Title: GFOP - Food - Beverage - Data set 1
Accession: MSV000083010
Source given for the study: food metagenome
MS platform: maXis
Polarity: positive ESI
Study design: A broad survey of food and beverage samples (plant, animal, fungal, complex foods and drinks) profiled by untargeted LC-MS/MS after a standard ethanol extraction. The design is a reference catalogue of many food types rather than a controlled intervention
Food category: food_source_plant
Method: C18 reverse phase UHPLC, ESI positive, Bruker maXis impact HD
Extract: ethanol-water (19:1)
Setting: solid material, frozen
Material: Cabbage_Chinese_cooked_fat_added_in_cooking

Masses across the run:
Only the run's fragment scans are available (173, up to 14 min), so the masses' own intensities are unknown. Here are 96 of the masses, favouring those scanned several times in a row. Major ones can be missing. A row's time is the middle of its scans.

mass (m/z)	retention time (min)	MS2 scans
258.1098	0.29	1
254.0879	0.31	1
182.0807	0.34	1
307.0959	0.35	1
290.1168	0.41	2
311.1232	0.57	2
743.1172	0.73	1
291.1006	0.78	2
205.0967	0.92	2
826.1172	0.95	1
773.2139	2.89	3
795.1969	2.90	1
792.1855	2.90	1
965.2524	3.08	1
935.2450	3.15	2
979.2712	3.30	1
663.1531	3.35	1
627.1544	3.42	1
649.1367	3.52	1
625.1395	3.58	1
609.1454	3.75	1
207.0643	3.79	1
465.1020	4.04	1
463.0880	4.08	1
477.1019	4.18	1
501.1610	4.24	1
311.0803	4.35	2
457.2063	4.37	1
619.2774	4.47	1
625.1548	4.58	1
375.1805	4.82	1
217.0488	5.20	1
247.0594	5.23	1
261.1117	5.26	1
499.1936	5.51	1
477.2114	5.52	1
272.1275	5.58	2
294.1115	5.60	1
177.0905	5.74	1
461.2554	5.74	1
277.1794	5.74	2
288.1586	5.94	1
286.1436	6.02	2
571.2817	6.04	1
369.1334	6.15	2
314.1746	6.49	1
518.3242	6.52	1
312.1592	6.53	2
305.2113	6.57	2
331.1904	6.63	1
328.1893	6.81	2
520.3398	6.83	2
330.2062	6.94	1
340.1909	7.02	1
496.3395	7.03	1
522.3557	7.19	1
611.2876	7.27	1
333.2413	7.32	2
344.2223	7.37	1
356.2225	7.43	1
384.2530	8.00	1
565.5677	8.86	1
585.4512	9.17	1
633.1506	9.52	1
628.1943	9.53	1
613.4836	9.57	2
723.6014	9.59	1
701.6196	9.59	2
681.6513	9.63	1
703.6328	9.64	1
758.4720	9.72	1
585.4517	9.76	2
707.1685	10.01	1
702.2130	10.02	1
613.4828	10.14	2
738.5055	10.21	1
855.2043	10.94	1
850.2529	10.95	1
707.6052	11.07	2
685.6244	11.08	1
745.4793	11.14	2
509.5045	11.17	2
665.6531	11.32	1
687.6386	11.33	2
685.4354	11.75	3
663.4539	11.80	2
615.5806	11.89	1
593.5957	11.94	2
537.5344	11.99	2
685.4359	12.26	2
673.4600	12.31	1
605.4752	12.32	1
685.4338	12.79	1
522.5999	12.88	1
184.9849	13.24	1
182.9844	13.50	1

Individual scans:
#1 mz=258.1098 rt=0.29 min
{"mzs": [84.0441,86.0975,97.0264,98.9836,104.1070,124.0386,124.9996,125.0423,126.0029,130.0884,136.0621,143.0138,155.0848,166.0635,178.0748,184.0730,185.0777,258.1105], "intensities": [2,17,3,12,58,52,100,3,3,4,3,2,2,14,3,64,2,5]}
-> C8H20NO6P, [M+H]+: Glycero-3-phosphocholine or an isomer (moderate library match). C[N+](C)(C)CCOP(=O)([O-])OCC(O)CO.
Assigned peaks: 258.1105: precursor | 184.0730: C5H15NO4P+ | 124.9996: C2H6O4P+ | 104.1070: C5H14NO+ | 98.9836: H4O4P+

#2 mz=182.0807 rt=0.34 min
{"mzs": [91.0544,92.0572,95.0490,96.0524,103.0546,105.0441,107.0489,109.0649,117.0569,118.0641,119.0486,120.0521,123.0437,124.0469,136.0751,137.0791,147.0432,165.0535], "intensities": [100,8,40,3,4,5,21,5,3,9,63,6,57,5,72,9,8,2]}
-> [M+H]+ of Tyrosine (C9H11NO3); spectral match. NC(Cc1ccc(O)cc1)C(=O)O Regioisomers cannot be ruled out by MS2. Compound class: Organic acids and derivatives > Carboxylic acids and derivatives.
Assigned peaks: 165.0535: C9H9O3+ | 147.0432: C9H7O2+ | 136.0751: C8H10NO+ tyrosine immonium | 123.0437: C7H7O2+ | 119.0486: C8H7O+ | 118.0641: C8H8N+ | 109.0649: C7H9O+ from *Cc1ccc(O)cc1 | 107.0489: C7H7O+ hydroxybenzyl | 103.0546: C8H7+ | 95.0490: C6H7O+ from *c1ccc(O)cc1 | 91.0544: C7H7+ benzyl/tropylium

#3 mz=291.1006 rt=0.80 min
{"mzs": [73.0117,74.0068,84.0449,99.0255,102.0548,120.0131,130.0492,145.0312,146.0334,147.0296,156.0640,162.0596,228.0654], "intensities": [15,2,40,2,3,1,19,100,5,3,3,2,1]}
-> Putatively Glutamyl-S-allylcysteine (C11H18N2O5S, [M+H]+): C(=C)CSCC(NC(=O)CCC(N)C(=O)O)C(=O)O Regioisomers cannot be ruled out by MS2.
Assigned peaks: 145.0312: C6H9O2S+ from *C(CSCC=C)C(=O)O | 130.0492: C5H8NO3+ from *C(=O)CCC(N)C(=O)O | 99.0255: C5H7S+ | 84.0449: C4H6NO+

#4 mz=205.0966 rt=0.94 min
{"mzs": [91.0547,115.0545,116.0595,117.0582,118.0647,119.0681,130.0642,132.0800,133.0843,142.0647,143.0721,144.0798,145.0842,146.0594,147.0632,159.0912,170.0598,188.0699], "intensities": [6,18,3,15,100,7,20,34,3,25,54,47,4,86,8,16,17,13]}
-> Level 2: Tryptophan | C11H12N2O2 | [M+H]+ | C(N)(Cc1c[nH]c2ccccc12)C(=O)O. Belongs to Organoheterocyclic compounds > Indoles and derivatives.
Assigned peaks: 188.0699: C11H10NO2+ | 170.0598: C11H8NO+ | 159.0912: C10H11N2+ tryptophan immonium | 146.0594: C9H8NO+ | 144.0798: C10H10N+ | 143.0721: C10H9N+• | 142.0647: C10H8N+ | 132.0800: C9H10N+ from *Cc1c[nH]c2ccccc12 | 130.0642: C9H8N+ indolylmethyl (quinolinium) | 118.0647: C8H8N+ from *c1c[nH]c2ccccc12 | 115.0545: C9H7+ | 91.0547: C7H7+

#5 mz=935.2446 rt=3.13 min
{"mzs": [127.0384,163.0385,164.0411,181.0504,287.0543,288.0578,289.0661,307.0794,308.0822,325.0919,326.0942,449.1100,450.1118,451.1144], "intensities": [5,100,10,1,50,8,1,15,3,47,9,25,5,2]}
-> Tentatively O=C(C=Cc1ccc(O)c(O)c1)OC1C(OC2C(Oc3c(-c4ccc(O)cc4)oc4cc(OC5OC(CO)C(O)C(O)C5O)cc(O)c4c3=O)OC(CO)C(O)C2O)OC(CO)C(O)C1O or a related isomer (C42H46O24, [M+H]+). Class: Flavonoids.
Assigned peaks: 449.1100: C14H25O16+ | 325.0919: C15H17O8+ | 307.0794: C15H15O7+ | 287.0543: C15H11O6+ | 163.0385: C9H7O3+ | 127.0384: C6H7O3+
Candidates for C42H46O24 [M+H]+, with the chance of each: O=C(C=Cc1ccc(O)c(O)c1)OC1C(OC2C(Oc3c(-c4ccc(O)cc4)oc4cc(OC5OC(CO)C(O)C(O)C5O)cc(O)c4c3=O)OC(CO)C(O)C2O)OC(CO)C(O)C1O, p=0.34 | O=C(C=Cc1ccc(O)c(O)c1)OC1C(O)C(CO)OC(OC2C(Oc3c(-c4ccc(O)cc4)oc4cc(OC5OC(CO)C(O)C(O)C5O)cc(O)c4c3=O)OC(CO)C(O)C2O)C1O, p=0.06 | O=C(C=Cc1ccc(O)c(O)c1)OCC1OC(OC2C(Oc3c(-c4ccc(O)cc4)oc4cc(OC5OC(CO)C(O)C(O)C5O)cc(O)c4c3=O)OC(CO)C(O)C2O)C(O)C(O)C1O, p=0.06 | O=C(C=Cc1ccc(O)c(O)c1)OCC1OC(Oc2c(-c3ccc(O)cc3)oc3cc(OC4OC(CO)C(O)C(O)C4O)cc(O)c3c2=O)C(OC2OC(CO)C(O)C(O)C2O)C(O)C1O, p=0.06 | other, p=0.48

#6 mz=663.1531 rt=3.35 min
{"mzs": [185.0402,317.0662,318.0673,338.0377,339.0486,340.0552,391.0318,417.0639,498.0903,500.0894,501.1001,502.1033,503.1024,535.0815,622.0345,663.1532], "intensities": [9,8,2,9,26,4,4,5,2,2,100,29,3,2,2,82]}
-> [M+Na]+ of C28H32O17: Isorhamnetin-3,7-di-O-glucoside, COc1cc(-c2oc3cc(OC4OC(CO)C(O)C(O)C4O)cc(O)c3c(=O)c2OC2OC(CO)C(O)C(O)C2O)ccc1O, or an isomer much like it. Class: Flavonoids.
Assigned peaks: 663.1532: precursor | 317.0662: C16H13O7+
Candidates for C28H32O17 [M+Na]+, with the chance of each: Isorhamnetin-3,7-di-O-glucoside, COc1cc(-c2oc3cc(OC4OC(CO)C(O)C(O)C4O)cc(O)c3c(=O)c2OC2OC(CO)C(O)C(O)C2O)ccc1O, p=0.11 | COc1ccc(-c2cc(=O)c3c(O)c(OC4OC(CO)C(O)C(O)C4O)c(O)c(OC4OC(CO)C(O)C(O)C4O)c3o2)cc1, p=0.05 | COc1cc(-c2oc3cc(O)cc(O)c3c(=O)c2OC2OC(CO)C(O)C(O)C2O)ccc1OC1OC(CO)C(O)C(O)C1O, p=0.04 | other, p=0.80

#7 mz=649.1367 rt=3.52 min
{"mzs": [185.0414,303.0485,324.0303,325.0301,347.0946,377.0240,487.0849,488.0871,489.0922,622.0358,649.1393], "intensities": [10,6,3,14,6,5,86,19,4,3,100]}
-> Tentatively q-Gal-glu, O=c1c(OC2OC(CO)C(O)C(O)C2O)c(-c2ccc(O)c(O)c2)oc2cc(OC3OC(CO)C(O)C(O)C3O)cc(O)c12 or a related isomer (C27H30O17, [M+Na]+). Class: Flavonoids.
Assigned peaks: 649.1393: precursor | 377.0240: C18H10NaO8+ | 325.0301: C15H10NaO7+ | 303.0485: C15H11O7+ | 185.0414: C6H10NaO5+

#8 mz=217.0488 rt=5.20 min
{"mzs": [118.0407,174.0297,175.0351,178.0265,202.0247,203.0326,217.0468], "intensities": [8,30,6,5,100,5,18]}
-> Likely Bergapten, COc1c2ccoc2cc2oc(=O)ccc12 or a close isomer (C12H8O4, [M+H]+). Class: Coumarins and derivatives.
Assigned peaks: 217.0468: precursor | 203.0326: C11H7O4+ | 202.0247: C11H6O4+• | 174.0297: C10H6O3+•
Candidates for C12H8O4 [M+H]+, with the chance of each: Bergapten, COc1c2ccoc2cc2oc(=O)ccc12, p=0.46 | methoxsalen, COc1c2occc2cc2ccc(=O)oc12, p=0.06 | 4-methoxyfuro[2,3-f]chromen-7-one, COc1cc2oc(=O)ccc2c2occc12, p=0.06 | other, p=0.42

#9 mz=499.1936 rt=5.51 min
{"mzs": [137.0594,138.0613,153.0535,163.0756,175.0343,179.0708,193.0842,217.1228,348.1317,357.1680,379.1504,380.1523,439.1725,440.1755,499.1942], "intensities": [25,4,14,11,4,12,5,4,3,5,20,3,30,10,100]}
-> Tentatively COc1cc(CCC(CC(CCc2cc(O)c(O)c(OC)c2)OC(C)=O)OC(C)=O)ccc1O (C25H32O9, [M+Na]+). Class: Diarylheptanoids.
Assigned peaks: 499.1942: precursor | 439.1725: C23H28NaO7+ | 379.1504: C21H24NaO5+ | 348.1317: C20H21NaO4+• | 217.1228: C14H17O2+ | 193.0842: C11H13O3+ | 179.0708: C10H11O3+ | 163.0756: C10H11O2+ | 153.0535: C8H9O3+ | 137.0594: C8H9O2+
Candidates for C25H32O9 [M+Na]+, with the chance of each: COc1cc(CCC(CC(CCc2cc(O)c(O)c(OC)c2)OC(C)=O)OC(C)=O)ccc1O, p=0.56 | other, p=0.44

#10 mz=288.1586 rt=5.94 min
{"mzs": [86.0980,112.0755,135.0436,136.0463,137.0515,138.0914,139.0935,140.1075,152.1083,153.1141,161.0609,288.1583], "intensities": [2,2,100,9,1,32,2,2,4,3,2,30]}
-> [M+H]+ of Piperanine (C17H21NO3); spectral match. O=C(C=CCCc1ccc2c(c1)OCO2)N1CCCCC1.
Assigned peaks: 288.1583: precursor | 140.1075: C8H14NO+ from *C=CC(=O)N1CCCCC1 | 138.0914: C8H12NO+ from *C=CC(=O)N1CCCCC1 | 135.0436: C8H7O2+ methylenedioxybenzyl or methoxybenzoyl

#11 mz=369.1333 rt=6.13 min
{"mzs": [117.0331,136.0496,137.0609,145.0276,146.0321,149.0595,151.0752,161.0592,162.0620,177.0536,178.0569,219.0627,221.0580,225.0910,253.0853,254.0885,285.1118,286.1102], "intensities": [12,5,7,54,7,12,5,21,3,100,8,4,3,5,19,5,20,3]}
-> curcumin, C21H20O6, [M+H]+, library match (level 2). SMILES COc1cc(C=CC(=O)CC(=O)C=Cc2ccc(O)c(OC)c2)ccc1O Alternative with the same formula: COc1cc(C=CC(=O)C=C(O)C=Cc2ccc(O)c(OC)c2)ccc1O. (Phenylpropanoids and polyketides > Diarylheptanoids).
Assigned peaks: 285.1118: C17H17O4+ | 253.0853: C16H13O3+ | 225.0910: C15H13O2+ | 221.0580: C15H9O2+ | 177.0536: C10H9O3+ | 161.0592: C10H9O2+ | 151.0752: C9H11O2+ | 149.0595: C9H9O2+ | 145.0276: C9H5O2+ | 117.0331: C8H5O+

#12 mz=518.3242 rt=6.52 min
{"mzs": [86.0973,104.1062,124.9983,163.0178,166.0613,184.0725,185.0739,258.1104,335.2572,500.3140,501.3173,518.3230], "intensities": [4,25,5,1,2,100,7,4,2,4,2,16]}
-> Level 3: LPC 18:3 | C26H48NO7P | [M+H]+.
Assigned peaks: 518.3230: precursor | 500.3140: C26H47NO6P+ | 184.0725: C5H15NO4P+ | 104.1062: C5H14NO+

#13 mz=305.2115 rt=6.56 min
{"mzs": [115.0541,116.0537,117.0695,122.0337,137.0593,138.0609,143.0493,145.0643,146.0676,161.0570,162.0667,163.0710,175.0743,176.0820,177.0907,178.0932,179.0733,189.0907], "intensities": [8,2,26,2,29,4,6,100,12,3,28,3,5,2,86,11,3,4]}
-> [M+H-H2O]+ of C19H30O4, probably 8-Gingerol, CCCCCCCC(O)CC(=O)CCc1ccc(O)c(OC)c1. Class: Phenols.
Assigned peaks: 189.0907: C12H13O2+ | 177.0907: C11H13O2+ | 175.0743: C11H11O2+ | 162.0667: C10H10O2+• | 145.0643: C10H9O+ | 143.0493: C10H7O+ | 137.0593: C8H9O2+ from *Cc1ccc(O)c(OC)c1 | 117.0695: C9H9+ | 115.0541: C9H7+
Candidates for C19H30O4 [M+H-H2O]+, with the chance of each: 8-Gingerol, CCCCCCCC(O)CC(=O)CCc1ccc(O)c(OC)c1, p=0.73 | other, p=0.27

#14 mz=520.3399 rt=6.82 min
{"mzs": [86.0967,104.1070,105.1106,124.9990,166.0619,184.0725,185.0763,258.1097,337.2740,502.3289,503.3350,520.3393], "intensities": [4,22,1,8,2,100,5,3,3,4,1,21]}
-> LPC 18:2, C26H50NO7P, [M+H]+; lysophosphatidylcholine by its class-specific fragments. Double-bond position and branching are not determined.
Assigned peaks: 520.3393: precursor | 502.3289: C26H49NO6P+ | 184.0725: C5H15NO4P+ | 124.9990: C2H6O4P+ | 104.1070: C5H14NO+ | 86.0967: C5H12N+

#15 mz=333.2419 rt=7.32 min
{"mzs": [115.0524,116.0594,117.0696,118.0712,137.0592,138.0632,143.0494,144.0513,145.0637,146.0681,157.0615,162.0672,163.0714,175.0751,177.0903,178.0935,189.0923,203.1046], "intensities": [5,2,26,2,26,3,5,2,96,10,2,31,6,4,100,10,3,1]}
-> Neutral formula C21H34O4 ([M+H-H2O]+); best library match 10-Gingerol, SMILES CCCCCCCCCC(O)CC(=O)CCc1ccc(O)c(OC)c1. The spectrum does not place double bonds or branches.
Assigned peaks: 177.0903: C11H13O2+ | 162.0672: C10H10O2+• | 145.0637: C10H9O+ | 137.0592: C8H9O2+ | 117.0696: C9H9+

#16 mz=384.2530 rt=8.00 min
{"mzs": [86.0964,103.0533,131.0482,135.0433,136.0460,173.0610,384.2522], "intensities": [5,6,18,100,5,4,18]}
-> C24H33NO3, [M+H]+: guineensine or an isomer (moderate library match). CC(C)CNC(=O)C=CC=CCCCCCCC=Cc1ccc2c(c1)OCO2 Chain, branch and double-bond positions are not determined. Belongs to Benzodioxoles.
Assigned peaks: 384.2522: precursor | 135.0433: C8H7O2+ | 131.0482: C9H7O+ | 103.0533: C8H7+ | 86.0964: C5H12N+

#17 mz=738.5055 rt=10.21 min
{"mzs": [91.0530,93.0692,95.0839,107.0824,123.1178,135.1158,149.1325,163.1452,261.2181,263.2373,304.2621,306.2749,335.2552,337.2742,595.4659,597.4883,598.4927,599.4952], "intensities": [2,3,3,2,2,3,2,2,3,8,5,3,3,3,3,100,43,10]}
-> Fragments are those of a phosphatidylethanolamine. Mass fits PE 36:5, C41H72NO8P, as [M+H]+. Only the total of carbons and double bonds is known.
Assigned peaks: 597.4883: C39H65O4+ | 304.2621: C20H34NO+ | 263.2373: C18H31O+

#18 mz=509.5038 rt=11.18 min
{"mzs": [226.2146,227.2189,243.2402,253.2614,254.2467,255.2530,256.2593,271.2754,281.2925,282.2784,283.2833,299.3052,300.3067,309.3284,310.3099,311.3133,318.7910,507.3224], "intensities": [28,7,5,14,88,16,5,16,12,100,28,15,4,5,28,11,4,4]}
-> Tentatively N-[2-(tetradecanoylamino)ethyl]hexadecanamide, CCCCCCCCCCCCCCCC(=O)NCCNC(=O)CCCCCCCCCCCCC or a related isomer (C32H64N2O2, [M+H]+). Class: Fatty Acyls.
Assigned peaks: 310.3099: C20H40NO+ | 299.3052: C18H39N2O+ | 282.2784: C18H36NO+ | 254.2467: C16H32NO+ | 226.2146: C14H28NO+

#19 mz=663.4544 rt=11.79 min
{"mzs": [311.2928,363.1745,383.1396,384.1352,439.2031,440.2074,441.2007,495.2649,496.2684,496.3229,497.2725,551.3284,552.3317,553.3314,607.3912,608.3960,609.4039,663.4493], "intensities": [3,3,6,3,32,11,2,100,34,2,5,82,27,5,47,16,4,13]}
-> C42H63O4P, seen as [M+H]+. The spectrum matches Tris(2,4-di-tert-butylphenyl)phosphate, CC(C)(C)c1ccc(OP(=O)(Oc2ccc(C(C)(C)C)cc2C(C)(C)C)Oc2ccc(C(C)(C)C)cc2C(C)(C)C)c(C(C)(C)C)c1 (MSI level 2).
Assigned peaks: 663.4493: precursor | 609.4039: C38H58O4P+ | 607.3912: C38H56O4P+ | 551.3284: C34H48O4P+ | 495.2649: C30H40O4P+ | 439.2031: C26H32O4P+ | 383.1396: C22H24O4P+

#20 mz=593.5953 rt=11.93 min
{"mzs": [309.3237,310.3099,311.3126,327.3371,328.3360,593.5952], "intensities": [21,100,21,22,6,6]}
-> Likely CCCCCCCCCCCCCCCCCC(=O)NCCNC(=O)CCCCCCCCCCCCCCCCC or a close isomer (C38H76N2O2, [M+H]+). Class: Fatty Acyls.
Assigned peaks: 593.5952: precursor | 327.3371: C20H43N2O+ | 310.3099: C20H40NO+ | 309.3237: C20H41N2+

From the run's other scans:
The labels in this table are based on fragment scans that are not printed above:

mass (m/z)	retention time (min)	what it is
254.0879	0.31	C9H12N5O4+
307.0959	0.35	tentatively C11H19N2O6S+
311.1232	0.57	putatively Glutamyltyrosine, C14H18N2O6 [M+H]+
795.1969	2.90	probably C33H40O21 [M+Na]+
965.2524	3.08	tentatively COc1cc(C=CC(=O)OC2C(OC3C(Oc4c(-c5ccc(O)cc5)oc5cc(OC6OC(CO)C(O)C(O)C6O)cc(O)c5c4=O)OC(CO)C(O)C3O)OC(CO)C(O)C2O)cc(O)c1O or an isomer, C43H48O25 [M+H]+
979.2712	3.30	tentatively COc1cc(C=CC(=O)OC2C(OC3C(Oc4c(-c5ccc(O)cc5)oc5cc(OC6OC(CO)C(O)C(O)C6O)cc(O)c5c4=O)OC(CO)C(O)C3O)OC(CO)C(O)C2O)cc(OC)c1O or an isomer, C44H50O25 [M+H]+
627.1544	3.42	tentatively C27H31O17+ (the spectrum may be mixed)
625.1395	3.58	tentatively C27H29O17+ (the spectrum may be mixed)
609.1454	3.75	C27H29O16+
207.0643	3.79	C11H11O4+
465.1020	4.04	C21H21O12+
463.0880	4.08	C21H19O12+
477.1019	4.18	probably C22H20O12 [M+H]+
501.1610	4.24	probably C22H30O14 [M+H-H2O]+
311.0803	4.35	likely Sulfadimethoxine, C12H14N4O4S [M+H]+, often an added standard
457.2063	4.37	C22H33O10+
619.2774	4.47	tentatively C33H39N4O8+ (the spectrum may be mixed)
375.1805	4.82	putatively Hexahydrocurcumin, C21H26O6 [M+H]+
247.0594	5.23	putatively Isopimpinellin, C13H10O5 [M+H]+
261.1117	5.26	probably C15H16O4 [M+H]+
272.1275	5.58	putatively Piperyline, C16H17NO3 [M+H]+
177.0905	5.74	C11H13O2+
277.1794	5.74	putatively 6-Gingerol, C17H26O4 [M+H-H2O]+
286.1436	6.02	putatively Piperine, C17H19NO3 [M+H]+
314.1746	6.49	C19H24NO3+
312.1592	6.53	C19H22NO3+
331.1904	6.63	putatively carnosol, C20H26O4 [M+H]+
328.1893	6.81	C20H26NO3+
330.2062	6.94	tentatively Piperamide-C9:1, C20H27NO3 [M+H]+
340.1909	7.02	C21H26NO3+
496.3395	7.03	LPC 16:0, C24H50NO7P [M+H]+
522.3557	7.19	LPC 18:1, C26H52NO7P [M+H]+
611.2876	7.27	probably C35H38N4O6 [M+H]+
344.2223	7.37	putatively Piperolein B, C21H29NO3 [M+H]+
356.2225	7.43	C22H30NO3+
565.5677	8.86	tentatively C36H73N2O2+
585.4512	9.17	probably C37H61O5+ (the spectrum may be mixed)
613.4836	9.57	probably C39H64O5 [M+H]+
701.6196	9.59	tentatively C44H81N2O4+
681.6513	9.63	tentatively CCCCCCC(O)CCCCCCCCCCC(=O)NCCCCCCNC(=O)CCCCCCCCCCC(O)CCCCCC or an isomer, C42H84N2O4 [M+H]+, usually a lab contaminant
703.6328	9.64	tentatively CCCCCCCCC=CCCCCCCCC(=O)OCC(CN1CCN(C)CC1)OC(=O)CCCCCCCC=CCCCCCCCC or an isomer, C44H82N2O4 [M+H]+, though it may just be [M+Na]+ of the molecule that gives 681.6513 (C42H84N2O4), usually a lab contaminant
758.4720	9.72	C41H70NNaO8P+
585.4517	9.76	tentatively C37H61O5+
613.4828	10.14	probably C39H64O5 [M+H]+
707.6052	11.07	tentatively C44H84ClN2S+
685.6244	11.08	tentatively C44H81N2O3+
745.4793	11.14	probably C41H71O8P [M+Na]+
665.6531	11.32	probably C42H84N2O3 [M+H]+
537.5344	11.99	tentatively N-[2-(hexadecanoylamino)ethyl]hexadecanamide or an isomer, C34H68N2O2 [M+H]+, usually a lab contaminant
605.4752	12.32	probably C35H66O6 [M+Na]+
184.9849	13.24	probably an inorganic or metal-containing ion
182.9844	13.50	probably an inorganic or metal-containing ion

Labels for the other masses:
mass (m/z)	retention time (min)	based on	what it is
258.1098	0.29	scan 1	tentatively Glycero-3-phosphocholine or an isomer, C8H20NO6P [M+H]+
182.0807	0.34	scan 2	putatively Tyrosine, C9H11NO3 [M+H]+
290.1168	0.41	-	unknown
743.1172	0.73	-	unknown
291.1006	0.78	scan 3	putatively Glutamyl-S-allylcysteine, C11H18N2O5S [M+H]+
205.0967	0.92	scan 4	putatively Tryptophan, C11H12N2O2 [M+H]+
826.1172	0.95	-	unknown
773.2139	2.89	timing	probably [M+H]+ of the molecule that gives 795.1969 (C33H40O21)
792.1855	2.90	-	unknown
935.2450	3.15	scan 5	tentatively O=C(C=Cc1ccc(O)c(O)c1)OC1C(OC2C(Oc3c(-c4ccc(O)cc4)oc4cc(OC5OC(CO)C(O)C(O)C5O)cc(O)c4c3=O)OC(CO)C(O)C2O)OC(CO)C(O)C1O or an isomer, C42H46O24 [M+H]+
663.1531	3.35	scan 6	Isorhamnetin-3,7-di-O-glucoside or an isomer, C28H32O17 [M+Na]+
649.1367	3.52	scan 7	tentatively q-Gal-glu or an isomer, C27H30O17 [M+Na]+
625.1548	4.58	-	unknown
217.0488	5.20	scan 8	likely Bergapten or an isomer, C12H8O4 [M+H]+
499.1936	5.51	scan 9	tentatively COc1cc(CCC(CC(CCc2cc(O)c(O)c(OC)c2)OC(C)=O)OC(C)=O)ccc1O, C25H32O9 [M+Na]+
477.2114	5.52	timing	probably [M+H]+ of the molecule that gives 499.1936 (C25H32O9)
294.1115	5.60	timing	probably [M+Na]+ of the molecule that gives 272.1275 (putatively Piperyline)
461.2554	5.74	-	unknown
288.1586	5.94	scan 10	putatively Piperanine, C17H21NO3 [M+H]+
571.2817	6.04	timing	probably [2M+H]+ of the molecule that gives 286.1436 (putatively Piperine)
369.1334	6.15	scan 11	putatively curcumin or an isomer, C21H20O6 [M+H]+
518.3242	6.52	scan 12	LPC 18:3, C26H48NO7P [M+H]+
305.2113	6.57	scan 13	likely 8-Gingerol, C19H30O4 [M+H-H2O]+
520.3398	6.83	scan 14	LPC 18:2, C26H50NO7P [M+H]+
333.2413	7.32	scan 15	putatively 10-Gingerol or an isomer, C21H34O4 [M+H-H2O]+
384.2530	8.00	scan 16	tentatively guineensine or an isomer, C24H33NO3 [M+H]+
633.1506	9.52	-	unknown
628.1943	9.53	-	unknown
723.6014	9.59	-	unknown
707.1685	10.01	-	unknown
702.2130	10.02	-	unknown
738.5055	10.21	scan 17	PE 36:5, C41H72NO8P [M+H]+
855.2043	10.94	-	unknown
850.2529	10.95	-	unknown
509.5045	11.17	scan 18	tentatively N-[2-(tetradecanoylamino)ethyl]hexadecanamide or an isomer, C32H64N2O2 [M+H]+, usually a lab contaminant
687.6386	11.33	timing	probably [M+Na]+ of the molecule that gives 665.6531 (C42H84N2O3)
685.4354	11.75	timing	probably [M+Na]+ of the molecule that gives 663.4539 (putatively Tris(2,4-di-tert-butylphenyl)phosphate), usually a lab contaminant
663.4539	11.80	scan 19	putatively Tris(2,4-di-tert-butylphenyl)phosphate, C42H63O4P [M+H]+, usually a lab contaminant
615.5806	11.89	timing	probably [M+Na]+ of the molecule that gives 593.5957 (C38H76N2O2), usually a lab contaminant
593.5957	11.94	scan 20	likely CCCCCCCCCCCCCCCCCC(=O)NCCNC(=O)CCCCCCCCCCCCCCCCC or an isomer, C38H76N2O2 [M+H]+, usually a lab contaminant
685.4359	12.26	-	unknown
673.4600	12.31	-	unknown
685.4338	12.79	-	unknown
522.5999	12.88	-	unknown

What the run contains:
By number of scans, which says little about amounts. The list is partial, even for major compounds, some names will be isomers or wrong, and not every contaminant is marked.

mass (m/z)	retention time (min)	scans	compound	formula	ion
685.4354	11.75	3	putatively Tris(2,4-di-tert-butylphenyl)phosphate, usually a lab contaminant	C42H63O4P	probably [M+Na]+
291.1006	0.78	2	putatively Glutamyl-S-allylcysteine	C11H18N2O5S	[M+H]+
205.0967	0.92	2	putatively Tryptophan	C11H12N2O2	[M+H]+
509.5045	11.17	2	tentatively N-[2-(tetradecanoylamino)ethyl]hexadecanamide or an isomer, usually a lab contaminant	C32H64N2O2	[M+H]+
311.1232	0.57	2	putatively Glutamyltyrosine	C14H18N2O6	[M+H]+
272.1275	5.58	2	putatively Piperyline	C16H17NO3	[M+H]+
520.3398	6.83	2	LPC 18:2	C26H50NO7P	[M+H]+
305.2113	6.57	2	likely 8-Gingerol	C19H30O4	[M+H-H2O]+
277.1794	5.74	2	putatively 6-Gingerol	C17H26O4	[M+H-H2O]+
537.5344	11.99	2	tentatively N-[2-(hexadecanoylamino)ethyl]hexadecanamide or an isomer, usually a lab contaminant	C34H68N2O2	[M+H]+
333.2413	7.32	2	putatively 10-Gingerol or an isomer	C21H34O4	[M+H-H2O]+
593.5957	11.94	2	likely CCCCCCCCCCCCCCCCCC(=O)NCCNC(=O)CCCCCCCCCCCCCCCCC or an isomer, usually a lab contaminant	C38H76N2O2	[M+H]+
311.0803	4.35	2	likely Sulfadimethoxine, often an added standard	C12H14N4O4S	[M+H]+
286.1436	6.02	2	putatively Piperine	C17H19NO3	[M+H]+
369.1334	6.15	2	putatively curcumin or an isomer	C21H20O6	[M+H]+
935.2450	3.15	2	tentatively O=C(C=Cc1ccc(O)c(O)c1)OC1C(OC2C(Oc3c(-c4ccc(O)cc4)oc4cc(OC5OC(CO)C(O)C(O)C5O)cc(O)c4c3=O)OC(CO)C(O)C2O)OC(CO)C(O)C1O or an isomer	C42H46O24	[M+H]+
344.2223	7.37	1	putatively Piperolein B	C21H29NO3	[M+H]+
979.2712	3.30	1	tentatively COc1cc(C=CC(=O)OC2C(OC3C(Oc4c(-c5ccc(O)cc5)oc5cc(OC6OC(CO)C(O)C(O)C6O)cc(O)c5c4=O)OC(CO)C(O)C3O)OC(CO)C(O)C2O)cc(OC)c1O or an isomer	C44H50O25	[M+H]+
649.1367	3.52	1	tentatively q-Gal-glu or an isomer	C27H30O17	[M+Na]+
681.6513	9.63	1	tentatively CCCCCCC(O)CCCCCCCCCCC(=O)NCCCCCCNC(=O)CCCCCCCCCCC(O)CCCCCC or an isomer, usually a lab contaminant	C42H84N2O4	[M+H]+
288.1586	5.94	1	putatively Piperanine	C17H21NO3	[M+H]+
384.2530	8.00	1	tentatively guineensine or an isomer	C24H33NO3	[M+H]+
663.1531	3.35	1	Isorhamnetin-3,7-di-O-glucoside or an isomer	C28H32O17	[M+Na]+
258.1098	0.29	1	tentatively Glycero-3-phosphocholine or an isomer	C8H20NO6P	[M+H]+
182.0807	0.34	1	putatively Tyrosine	C9H11NO3	[M+H]+
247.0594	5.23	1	putatively Isopimpinellin	C13H10O5	[M+H]+
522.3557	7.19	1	LPC 18:1	C26H52NO7P	[M+H]+
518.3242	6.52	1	LPC 18:3	C26H48NO7P	[M+H]+
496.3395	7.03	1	LPC 16:0	C24H50NO7P	[M+H]+
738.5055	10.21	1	PE 36:5	C41H72NO8P	[M+H]+
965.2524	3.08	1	tentatively COc1cc(C=CC(=O)OC2C(OC3C(Oc4c(-c5ccc(O)cc5)oc5cc(OC6OC(CO)C(O)C(O)C6O)cc(O)c5c4=O)OC(CO)C(O)C3O)OC(CO)C(O)C2O)cc(O)c1O or an isomer	C43H48O25	[M+H]+
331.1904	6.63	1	putatively carnosol	C20H26O4	[M+H]+
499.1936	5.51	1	tentatively COc1cc(CCC(CC(CCc2cc(O)c(O)c(OC)c2)OC(C)=O)OC(C)=O)ccc1O	C25H32O9	[M+Na]+
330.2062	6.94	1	tentatively Piperamide-C9:1	C20H27NO3	[M+H]+
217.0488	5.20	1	likely Bergapten or an isomer	C12H8O4	[M+H]+
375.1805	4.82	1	putatively Hexahydrocurcumin	C21H26O6	[M+H]+